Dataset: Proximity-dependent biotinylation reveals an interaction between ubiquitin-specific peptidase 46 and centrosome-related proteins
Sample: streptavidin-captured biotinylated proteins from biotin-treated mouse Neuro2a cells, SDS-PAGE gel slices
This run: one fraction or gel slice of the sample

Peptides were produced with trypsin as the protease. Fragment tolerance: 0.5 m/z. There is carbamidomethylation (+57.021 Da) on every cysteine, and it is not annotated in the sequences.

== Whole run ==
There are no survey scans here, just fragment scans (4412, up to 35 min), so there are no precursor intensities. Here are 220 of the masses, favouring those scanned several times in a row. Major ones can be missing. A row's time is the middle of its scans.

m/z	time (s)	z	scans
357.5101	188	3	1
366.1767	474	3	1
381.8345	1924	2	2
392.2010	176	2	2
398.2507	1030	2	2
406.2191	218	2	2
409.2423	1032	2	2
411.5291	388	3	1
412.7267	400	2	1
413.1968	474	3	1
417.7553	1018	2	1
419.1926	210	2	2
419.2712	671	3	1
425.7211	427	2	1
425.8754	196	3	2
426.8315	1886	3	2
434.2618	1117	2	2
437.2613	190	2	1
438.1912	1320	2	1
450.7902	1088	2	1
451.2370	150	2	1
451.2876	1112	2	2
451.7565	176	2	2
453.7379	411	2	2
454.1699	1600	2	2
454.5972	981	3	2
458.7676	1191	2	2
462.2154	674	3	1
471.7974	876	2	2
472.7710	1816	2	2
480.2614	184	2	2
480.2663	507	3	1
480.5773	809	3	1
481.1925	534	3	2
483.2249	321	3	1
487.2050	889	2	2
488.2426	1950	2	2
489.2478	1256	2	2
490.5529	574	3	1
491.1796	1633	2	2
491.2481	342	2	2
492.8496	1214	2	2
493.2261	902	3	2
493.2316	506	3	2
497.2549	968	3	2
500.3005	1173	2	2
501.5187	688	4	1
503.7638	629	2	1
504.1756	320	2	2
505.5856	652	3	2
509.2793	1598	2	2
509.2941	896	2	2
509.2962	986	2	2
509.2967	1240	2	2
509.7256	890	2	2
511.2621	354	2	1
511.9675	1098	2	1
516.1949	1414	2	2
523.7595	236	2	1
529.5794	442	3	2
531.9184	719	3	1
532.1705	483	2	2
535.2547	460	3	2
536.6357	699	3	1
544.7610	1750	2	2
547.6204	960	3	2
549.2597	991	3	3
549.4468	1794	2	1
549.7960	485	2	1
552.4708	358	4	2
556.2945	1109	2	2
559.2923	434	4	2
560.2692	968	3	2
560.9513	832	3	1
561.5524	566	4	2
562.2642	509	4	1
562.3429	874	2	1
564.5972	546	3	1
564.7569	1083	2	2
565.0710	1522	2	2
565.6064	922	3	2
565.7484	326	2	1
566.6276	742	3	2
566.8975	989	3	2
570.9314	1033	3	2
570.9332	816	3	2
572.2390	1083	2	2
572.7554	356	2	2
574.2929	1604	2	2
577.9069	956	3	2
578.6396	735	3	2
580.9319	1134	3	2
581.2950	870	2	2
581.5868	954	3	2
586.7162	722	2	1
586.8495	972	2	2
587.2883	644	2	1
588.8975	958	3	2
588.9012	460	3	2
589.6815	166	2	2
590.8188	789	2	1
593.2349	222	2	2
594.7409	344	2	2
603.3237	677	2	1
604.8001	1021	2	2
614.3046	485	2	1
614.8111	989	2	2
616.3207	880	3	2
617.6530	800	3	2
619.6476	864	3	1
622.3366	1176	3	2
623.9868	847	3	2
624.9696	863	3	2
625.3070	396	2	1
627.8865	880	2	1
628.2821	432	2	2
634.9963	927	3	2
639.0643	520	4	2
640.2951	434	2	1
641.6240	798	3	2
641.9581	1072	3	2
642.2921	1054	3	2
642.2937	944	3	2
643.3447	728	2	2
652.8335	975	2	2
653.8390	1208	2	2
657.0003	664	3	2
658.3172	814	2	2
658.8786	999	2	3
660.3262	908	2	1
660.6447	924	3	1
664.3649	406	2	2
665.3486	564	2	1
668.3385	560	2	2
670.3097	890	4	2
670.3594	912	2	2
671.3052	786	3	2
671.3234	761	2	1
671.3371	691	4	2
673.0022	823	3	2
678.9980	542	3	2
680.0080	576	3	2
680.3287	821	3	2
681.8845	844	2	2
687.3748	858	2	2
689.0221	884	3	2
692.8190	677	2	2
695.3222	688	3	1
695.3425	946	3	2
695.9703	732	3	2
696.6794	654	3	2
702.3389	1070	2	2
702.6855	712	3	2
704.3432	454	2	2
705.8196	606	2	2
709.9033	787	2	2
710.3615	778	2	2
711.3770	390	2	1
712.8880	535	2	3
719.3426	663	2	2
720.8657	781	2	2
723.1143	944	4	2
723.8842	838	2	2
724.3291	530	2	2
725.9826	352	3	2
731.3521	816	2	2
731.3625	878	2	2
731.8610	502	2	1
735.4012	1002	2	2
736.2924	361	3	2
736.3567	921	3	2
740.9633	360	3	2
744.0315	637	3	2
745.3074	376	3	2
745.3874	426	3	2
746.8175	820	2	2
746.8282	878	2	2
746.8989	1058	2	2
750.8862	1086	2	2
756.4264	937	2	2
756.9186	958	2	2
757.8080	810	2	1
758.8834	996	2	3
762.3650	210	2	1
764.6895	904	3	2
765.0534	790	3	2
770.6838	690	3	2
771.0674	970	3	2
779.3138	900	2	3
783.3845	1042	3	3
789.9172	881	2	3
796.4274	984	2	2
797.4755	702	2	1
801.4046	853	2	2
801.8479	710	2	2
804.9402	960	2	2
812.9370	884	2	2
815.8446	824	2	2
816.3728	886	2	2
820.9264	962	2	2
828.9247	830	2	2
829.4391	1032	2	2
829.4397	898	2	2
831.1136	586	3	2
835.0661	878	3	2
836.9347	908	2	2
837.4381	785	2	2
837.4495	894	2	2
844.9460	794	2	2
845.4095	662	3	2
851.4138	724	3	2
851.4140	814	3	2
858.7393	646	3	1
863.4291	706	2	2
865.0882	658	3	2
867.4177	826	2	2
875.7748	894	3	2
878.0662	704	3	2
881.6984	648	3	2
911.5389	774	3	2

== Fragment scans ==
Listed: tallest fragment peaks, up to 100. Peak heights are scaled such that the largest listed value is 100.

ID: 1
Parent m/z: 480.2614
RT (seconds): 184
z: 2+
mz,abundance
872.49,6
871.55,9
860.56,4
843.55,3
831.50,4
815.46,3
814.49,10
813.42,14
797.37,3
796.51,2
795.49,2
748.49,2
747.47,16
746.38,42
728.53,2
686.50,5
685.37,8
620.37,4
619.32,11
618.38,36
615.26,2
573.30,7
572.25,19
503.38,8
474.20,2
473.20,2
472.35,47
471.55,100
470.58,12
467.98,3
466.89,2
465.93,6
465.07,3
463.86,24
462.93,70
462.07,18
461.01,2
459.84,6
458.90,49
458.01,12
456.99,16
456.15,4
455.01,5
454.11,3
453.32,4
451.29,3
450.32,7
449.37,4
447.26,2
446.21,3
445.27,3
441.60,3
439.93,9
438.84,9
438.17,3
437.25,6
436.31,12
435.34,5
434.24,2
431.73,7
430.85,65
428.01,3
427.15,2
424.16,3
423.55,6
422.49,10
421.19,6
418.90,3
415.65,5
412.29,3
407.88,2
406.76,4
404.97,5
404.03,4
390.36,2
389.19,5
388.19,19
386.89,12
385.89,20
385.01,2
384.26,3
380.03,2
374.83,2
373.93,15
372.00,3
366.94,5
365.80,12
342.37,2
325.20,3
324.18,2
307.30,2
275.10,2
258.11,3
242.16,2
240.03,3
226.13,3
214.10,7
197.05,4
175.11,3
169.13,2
Suggested sequence: VNKDDIQK (confident)
Protein: Myosin-9 (Myh9, Q8VDD5) (or a close relative)
Fragment assignments:
471.55: p-18^2
430.85: y7^2
746.38: y6
618.38: y5
572.25: b5
388.19: y3
747.47: y6 iso1
373.93: y6^2
813.42: b7
619.32: y5 iso1
685.37: b6
573.30: b5 iso1
214.10: b2
389.19: y3 iso1
686.50: b6 iso1
197.05: b2-17
258.11: y2-17
325.20: b3-17
324.18: b3-18
275.10: y2

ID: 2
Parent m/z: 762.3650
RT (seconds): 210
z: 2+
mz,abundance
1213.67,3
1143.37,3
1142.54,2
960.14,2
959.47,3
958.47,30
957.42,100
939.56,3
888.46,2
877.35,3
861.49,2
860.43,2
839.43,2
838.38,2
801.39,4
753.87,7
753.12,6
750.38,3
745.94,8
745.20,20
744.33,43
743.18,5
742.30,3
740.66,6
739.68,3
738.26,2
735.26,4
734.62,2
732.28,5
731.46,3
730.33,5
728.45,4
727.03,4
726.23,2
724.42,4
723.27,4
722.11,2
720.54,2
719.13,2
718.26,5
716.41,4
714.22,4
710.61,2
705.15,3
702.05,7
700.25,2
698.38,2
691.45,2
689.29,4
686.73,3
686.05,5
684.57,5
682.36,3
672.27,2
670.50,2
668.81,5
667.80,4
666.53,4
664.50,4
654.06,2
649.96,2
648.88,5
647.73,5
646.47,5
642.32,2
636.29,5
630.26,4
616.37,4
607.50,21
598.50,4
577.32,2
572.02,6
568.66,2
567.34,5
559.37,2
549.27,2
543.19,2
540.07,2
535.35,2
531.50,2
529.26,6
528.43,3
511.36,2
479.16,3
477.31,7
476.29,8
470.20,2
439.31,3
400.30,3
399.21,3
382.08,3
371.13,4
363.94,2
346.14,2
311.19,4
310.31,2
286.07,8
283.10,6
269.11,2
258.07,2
Suggested sequence: FYAGKPHSTGSSER (confident)
Protein: PH domain leucine-rich repeat-containing protein phosphatase 1 (Phlpp1, Q8CHE4)
Fragment assignments:
957.42: y9
958.47: y9 iso1
607.50: y12^2
286.07: y2-18
283.10: a2
567.34: b5
646.47: b6-18
723.27: y7
311.19: b2
801.39: b7
382.08: b3
1213.67: y12
439.31: b4
535.35: y5
549.27: b5-18
888.46: b8

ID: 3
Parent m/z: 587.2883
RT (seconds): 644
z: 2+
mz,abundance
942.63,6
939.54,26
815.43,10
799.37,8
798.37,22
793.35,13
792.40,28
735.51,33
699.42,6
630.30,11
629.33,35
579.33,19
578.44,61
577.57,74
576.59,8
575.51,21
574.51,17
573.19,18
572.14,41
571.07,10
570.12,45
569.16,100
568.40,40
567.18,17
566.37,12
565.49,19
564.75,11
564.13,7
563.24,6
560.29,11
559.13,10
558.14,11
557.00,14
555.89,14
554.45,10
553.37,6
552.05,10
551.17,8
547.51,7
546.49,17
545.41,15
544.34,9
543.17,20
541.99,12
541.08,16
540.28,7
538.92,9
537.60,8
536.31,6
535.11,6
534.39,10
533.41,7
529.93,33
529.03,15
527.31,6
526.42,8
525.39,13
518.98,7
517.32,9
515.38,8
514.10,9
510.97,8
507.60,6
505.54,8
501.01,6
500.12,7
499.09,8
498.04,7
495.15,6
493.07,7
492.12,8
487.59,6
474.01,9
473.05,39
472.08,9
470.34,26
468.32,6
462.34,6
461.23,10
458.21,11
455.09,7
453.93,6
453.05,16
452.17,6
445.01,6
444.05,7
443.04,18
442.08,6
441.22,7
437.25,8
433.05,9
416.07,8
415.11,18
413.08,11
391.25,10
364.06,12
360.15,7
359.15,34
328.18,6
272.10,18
Suggested sequence: FSFYGNVSPR (confident)
Protein: Signal-induced proliferation-associated 1-like protein 2 (Sipa1l2, Q80TE4)
Fragment assignments:
572.14: y5
629.33: y6
359.15: y3
792.40: y7
939.54: y8
470.34: y8^2
798.37: b7-17
573.19: y5 iso1
272.10: y2
793.35: y7 iso1
364.06: b3-18
458.21: y4
630.30: y6 iso1
815.43: b7
517.32: a4
799.37: b7-17 iso1
441.22: y4-17
360.15: y3 iso1

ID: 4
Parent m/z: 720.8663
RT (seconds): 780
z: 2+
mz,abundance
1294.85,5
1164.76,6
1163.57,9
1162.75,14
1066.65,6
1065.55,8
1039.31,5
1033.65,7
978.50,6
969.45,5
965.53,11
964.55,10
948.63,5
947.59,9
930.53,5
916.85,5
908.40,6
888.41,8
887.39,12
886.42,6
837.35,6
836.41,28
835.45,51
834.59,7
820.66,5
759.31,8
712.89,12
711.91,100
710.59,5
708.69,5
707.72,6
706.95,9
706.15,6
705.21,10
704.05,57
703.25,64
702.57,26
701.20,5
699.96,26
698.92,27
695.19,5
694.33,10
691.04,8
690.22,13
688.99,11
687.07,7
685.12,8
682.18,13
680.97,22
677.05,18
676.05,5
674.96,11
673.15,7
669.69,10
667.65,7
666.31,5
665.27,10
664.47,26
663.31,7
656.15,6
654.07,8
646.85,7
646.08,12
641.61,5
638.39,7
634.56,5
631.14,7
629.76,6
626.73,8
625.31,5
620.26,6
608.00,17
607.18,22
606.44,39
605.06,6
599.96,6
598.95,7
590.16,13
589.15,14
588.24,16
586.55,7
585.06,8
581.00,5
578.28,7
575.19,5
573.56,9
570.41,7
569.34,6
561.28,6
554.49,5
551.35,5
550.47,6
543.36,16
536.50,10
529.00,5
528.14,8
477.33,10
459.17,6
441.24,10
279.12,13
Suggested sequence: FDLTEPSYELVK (confident)
Protein: Teneurin-3 (Tenm3, Q9WTS6)
Fragment assignments:
711.91: p-18^2
703.25: b6
835.45: y7
606.44: b5
836.41: y7 iso1
588.24: b5-18
477.33: b4
964.55: y8
1065.55: y9
578.28: a5
459.17: b4-18
1066.65: y9 iso1

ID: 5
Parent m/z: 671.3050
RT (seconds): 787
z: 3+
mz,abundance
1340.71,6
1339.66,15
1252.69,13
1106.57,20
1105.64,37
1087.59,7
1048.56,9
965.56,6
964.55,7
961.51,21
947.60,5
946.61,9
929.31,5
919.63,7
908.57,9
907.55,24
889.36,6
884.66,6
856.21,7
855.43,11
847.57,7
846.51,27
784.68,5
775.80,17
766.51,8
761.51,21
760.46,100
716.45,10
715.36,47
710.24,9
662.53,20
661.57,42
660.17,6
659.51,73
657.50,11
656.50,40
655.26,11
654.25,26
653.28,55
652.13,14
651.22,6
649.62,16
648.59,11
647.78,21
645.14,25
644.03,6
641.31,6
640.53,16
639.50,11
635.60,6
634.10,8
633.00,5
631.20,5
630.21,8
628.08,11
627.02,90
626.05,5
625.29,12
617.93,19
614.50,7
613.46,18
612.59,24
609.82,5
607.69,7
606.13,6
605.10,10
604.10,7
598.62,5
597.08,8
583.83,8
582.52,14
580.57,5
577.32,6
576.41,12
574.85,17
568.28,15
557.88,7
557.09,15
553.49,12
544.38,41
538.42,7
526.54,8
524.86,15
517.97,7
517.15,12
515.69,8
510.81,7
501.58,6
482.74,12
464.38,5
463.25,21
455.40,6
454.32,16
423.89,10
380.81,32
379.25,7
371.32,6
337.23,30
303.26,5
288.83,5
Suggested sequence: HSTELFMDSGFSPLCQR (confident)
Protein: Acetyl-CoA carboxylase 2 (Acacb, E9Q4Z2)
Fragment assignments:
760.46: y6
627.02: b11^2
715.36: b6
661.57: b12-18^2
544.38: b10-18^2
1105.64: b10
380.81: y6^2
337.23: y5^2
846.51: b7
907.55: y7
761.51: y6 iso1
961.51: b8
463.25: y3
1106.57: b10 iso1
617.93: b11-18^2
574.85: y10-18^2
640.53: y11-18^2
649.62: y11^2
454.32: y7^2
1339.66: b12
568.28: b5
524.86: b9^2
1252.69: b11
553.49: b10^2
576.41: y4
482.74: y8^2
855.43: b15^2
423.89: b7^2
716.45: b6 iso1
908.57: y7 iso1
1048.56: b9
583.83: y10^2
766.51: b14-18^2
526.54: y9^2
964.55: y8
919.63: b16^2
1087.59: b10-18
847.57: b7 iso1
1340.71: b12 iso1
577.32: y4 iso1
303.26: y2
464.38: y3 iso1
288.83: y4^2

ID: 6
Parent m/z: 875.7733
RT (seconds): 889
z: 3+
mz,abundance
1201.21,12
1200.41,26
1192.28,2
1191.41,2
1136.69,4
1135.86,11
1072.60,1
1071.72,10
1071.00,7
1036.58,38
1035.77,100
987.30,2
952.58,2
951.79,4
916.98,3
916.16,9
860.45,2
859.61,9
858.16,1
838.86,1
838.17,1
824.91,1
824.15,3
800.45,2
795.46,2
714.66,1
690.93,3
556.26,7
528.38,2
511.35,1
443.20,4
Suggested sequence: IIEEAPAAIATPAVFEHMEQCAVK (fairly confident)
Protein: Acetyl-CoA carboxylase 1 (Acaca, Q5SWU9)
Fragment assignments:
1035.77: y19^2
1200.41: y22^2
1135.86: y21^2
859.61: y15^2
916.16: y16^2
556.26: b5
1071.00: y20^2
951.79: y17^2
690.93: y19^3
824.15: y14^2
795.46: b8
987.30: y18^2
800.45: y22^3

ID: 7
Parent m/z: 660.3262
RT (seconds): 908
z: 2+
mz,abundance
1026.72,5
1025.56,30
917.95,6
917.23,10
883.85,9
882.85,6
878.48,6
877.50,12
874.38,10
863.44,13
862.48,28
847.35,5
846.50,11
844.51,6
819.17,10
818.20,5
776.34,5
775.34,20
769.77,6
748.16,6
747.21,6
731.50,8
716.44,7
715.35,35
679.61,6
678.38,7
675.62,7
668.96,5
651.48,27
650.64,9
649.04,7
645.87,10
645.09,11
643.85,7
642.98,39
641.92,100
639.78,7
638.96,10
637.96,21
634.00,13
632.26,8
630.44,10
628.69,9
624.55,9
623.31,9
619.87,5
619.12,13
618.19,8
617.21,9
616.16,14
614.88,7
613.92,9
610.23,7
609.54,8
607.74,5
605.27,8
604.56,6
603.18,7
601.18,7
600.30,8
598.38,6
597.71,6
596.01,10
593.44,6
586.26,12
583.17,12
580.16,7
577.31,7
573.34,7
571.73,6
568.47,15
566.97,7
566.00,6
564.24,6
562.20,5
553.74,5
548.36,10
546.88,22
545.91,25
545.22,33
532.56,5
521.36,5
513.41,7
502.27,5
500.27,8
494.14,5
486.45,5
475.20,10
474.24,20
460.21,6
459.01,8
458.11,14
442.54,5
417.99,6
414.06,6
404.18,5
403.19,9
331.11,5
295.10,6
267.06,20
Suggested sequence: MYYFGIAALDR (confident)
Protein: CCR4-NOT transcription complex subunit 1 (Cnot1, Q6ZQ08)
Fragment assignments:
715.35: y7
545.22: y5
1025.56: y9
862.48: y8
651.48: p-18^2
474.24: y4
775.34: b6
267.06: a2
458.11: b3
863.44: y8 iso1
846.50: b7
403.19: y3
605.27: b4
716.44: y7 iso1
577.31: a4
295.10: b2
844.51: y8-18
776.34: b6 iso1
847.35: b7 iso1
1026.72: y9 iso1

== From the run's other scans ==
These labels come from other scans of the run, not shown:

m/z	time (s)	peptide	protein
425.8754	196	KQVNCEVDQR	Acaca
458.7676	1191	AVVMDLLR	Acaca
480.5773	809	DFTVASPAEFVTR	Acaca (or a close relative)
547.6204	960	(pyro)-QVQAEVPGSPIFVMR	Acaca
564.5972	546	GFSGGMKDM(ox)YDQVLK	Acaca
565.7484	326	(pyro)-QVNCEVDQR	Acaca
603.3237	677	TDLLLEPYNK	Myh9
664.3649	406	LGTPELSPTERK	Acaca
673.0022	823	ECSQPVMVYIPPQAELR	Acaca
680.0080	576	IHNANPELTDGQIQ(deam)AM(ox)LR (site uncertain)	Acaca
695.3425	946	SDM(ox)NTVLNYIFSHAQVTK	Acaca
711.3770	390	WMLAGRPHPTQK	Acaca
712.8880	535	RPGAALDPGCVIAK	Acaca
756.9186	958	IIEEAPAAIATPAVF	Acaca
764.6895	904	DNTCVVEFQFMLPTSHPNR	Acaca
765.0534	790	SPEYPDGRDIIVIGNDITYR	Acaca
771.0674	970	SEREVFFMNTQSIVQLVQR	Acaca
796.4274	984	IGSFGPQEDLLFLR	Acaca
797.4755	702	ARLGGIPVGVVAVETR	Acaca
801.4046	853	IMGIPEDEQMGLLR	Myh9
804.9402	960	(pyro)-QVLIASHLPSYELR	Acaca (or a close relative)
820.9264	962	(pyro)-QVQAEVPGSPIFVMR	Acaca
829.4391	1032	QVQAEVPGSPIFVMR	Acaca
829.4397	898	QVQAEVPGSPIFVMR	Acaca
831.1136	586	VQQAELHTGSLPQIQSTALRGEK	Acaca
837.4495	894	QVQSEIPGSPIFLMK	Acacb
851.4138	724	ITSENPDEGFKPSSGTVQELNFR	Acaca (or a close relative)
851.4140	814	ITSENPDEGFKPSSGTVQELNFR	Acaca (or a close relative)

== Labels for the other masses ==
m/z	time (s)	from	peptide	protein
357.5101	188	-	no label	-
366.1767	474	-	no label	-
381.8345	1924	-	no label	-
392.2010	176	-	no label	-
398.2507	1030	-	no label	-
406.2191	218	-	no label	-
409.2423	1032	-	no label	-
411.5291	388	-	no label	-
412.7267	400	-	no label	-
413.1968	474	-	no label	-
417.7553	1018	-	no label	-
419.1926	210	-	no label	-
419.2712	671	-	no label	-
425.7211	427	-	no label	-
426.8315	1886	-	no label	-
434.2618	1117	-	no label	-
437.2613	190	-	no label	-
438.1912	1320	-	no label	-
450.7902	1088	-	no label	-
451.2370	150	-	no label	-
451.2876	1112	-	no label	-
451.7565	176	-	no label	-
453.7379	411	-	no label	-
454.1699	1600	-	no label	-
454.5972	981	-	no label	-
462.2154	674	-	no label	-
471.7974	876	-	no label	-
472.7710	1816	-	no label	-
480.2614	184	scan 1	VNKDDIQK	Myh9 (or a close relative)
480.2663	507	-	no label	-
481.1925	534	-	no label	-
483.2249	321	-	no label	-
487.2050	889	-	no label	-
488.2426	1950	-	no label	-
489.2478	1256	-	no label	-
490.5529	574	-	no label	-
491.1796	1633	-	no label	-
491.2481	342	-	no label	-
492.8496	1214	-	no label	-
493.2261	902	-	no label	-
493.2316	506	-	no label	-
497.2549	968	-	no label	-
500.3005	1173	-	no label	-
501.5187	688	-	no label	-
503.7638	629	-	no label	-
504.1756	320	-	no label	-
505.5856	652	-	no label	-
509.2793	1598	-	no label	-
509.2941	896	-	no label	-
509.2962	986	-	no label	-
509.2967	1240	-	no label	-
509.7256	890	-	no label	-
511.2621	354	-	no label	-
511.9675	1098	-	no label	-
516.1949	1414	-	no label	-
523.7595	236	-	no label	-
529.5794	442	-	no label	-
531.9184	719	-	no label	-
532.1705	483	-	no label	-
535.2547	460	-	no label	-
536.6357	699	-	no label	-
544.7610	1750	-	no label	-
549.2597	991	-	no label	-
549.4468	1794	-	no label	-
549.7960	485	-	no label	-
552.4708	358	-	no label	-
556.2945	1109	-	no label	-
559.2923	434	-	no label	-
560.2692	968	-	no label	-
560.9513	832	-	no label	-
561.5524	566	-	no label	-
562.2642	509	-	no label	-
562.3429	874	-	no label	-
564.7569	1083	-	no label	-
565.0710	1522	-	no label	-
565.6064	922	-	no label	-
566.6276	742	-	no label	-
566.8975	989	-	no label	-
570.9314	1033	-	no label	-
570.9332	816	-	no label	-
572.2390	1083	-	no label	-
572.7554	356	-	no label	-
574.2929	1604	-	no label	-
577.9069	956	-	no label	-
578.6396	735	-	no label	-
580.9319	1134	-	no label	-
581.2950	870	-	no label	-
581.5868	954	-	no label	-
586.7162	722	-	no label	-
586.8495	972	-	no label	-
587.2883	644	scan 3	FSFYGNVSPR	Sipa1l2
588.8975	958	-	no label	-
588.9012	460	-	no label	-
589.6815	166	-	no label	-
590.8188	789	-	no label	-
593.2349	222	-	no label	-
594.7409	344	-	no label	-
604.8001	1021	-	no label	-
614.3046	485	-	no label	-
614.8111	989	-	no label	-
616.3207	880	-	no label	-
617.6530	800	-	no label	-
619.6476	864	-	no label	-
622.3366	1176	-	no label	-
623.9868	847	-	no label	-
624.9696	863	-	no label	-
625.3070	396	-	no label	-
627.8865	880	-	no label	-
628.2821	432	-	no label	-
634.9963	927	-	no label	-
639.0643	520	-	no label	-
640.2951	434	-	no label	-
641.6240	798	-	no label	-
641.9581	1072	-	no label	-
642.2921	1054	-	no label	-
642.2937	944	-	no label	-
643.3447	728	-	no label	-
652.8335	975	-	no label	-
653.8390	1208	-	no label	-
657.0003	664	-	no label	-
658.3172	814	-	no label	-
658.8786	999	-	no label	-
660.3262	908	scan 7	MYYFGIAALDR	Cnot1
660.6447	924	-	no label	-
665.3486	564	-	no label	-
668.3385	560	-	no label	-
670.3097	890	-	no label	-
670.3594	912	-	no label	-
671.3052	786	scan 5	HSTELFMDSGFSPLCQR	Acacb
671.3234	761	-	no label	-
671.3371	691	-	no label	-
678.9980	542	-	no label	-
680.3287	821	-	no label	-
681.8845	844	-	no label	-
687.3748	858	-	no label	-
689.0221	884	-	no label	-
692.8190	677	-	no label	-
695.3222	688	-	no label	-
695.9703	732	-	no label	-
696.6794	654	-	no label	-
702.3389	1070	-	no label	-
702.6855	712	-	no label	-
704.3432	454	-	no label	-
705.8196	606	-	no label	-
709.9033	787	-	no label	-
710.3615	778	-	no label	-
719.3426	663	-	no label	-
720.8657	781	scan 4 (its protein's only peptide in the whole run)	FDLTEPSYELVK	Tenm3 (rests on one peptide)
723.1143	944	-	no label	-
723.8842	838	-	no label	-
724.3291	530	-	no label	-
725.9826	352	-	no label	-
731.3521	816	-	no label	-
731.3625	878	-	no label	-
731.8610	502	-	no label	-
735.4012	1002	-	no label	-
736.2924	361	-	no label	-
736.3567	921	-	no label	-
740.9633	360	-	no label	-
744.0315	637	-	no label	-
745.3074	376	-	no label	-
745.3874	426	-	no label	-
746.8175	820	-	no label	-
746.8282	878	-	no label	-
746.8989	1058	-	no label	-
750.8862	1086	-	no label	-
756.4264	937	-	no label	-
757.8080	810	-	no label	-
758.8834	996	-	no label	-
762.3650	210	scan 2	FYAGKPHSTGSSER	Phlpp1
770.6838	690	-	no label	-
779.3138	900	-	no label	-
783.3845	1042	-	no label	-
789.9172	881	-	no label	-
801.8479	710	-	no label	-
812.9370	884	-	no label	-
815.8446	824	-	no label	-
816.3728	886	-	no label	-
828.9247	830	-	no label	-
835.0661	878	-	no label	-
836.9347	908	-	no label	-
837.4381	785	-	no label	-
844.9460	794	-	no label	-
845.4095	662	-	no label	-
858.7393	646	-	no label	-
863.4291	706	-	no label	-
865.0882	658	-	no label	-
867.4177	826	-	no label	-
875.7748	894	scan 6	IIEEAPAAIATPAVFEHMEQCAVK	Acaca
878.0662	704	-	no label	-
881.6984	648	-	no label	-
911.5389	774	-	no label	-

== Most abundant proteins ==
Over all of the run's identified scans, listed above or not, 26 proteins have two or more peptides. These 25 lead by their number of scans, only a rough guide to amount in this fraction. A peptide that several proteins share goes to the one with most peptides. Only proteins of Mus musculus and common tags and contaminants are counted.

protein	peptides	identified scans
Acetyl-CoA carboxylase 1 (Acaca, Q5SWU9)	188	458
Acetyl-CoA carboxylase 2 (Acacb, E9Q4Z2)	48	59
Myosin-9 (Myh9, Q8VDD5)	28	30
Cytoskeleton-associated protein 5 (Ckap5, A2AGT5)	26	26
PH domain leucine-rich repeat-containing protein phosphatase 1 (Phlpp1, Q8CHE4)	18	20
Afadin (Afdn, Q9QZQ1)	15	15
Trypsin (P00761, Sus scrofa), a common contaminant	6	15
Eukaryotic translation initiation factor 4 gamma 1 (Eif4g1, Q6NZJ6)	13	13
Nuclear pore complex protein Nup214 (Nup214, Q80U93)	10	10
Probable helicase with zinc finger domain (Helz, Q6DFV5)	9	9
Girdin (Ccdc88a, Q5SNZ0)	8	8
Tight junction protein 1 (Tjp1, P39447)	8	8
Keratin, type II cytoskeletal 1 (KRT1, P04264, Homo sapiens), a common contaminant	7	8
Pyruvate carboxylase, mitochondrial (Pc, Q05920)	7	7
CCR4-NOT transcription complex subunit 1 (Cnot1, Q6ZQ08)	7	7
Keratin, type I cytoskeletal 10 (KRT10, P13645, Homo sapiens), a common contaminant	6	7
Signal-induced proliferation-associated 1-like protein 2 (Sipa1l2, Q80TE4)	6	6
Multifunctional protein CAD (Cad, B2RQC6)	6	6
Sickle tail protein (Skt, A2AQ25)	5	5
Autophagy-related protein 2 homolog B (Atg2b, Q80XK6)	4	4
Dedicator of cytokinesis protein 7 (Dock7, Q8R1A4)	3	3
Activating signal cointegrator 1 complex subunit 3 (Ascc3, E9PZJ8)	2	2
Stalled ribosome sensor GCN1 (Gcn1, E9PVA8)	2	2
Ubiquitin carboxyl-terminal hydrolase 12 (Usp12, Q9D9M2) (or a close relative)	2	2
Keratin, type II cytoskeletal 2 epidermal (KRT2, P35908, Homo sapiens), a common contaminant	2	2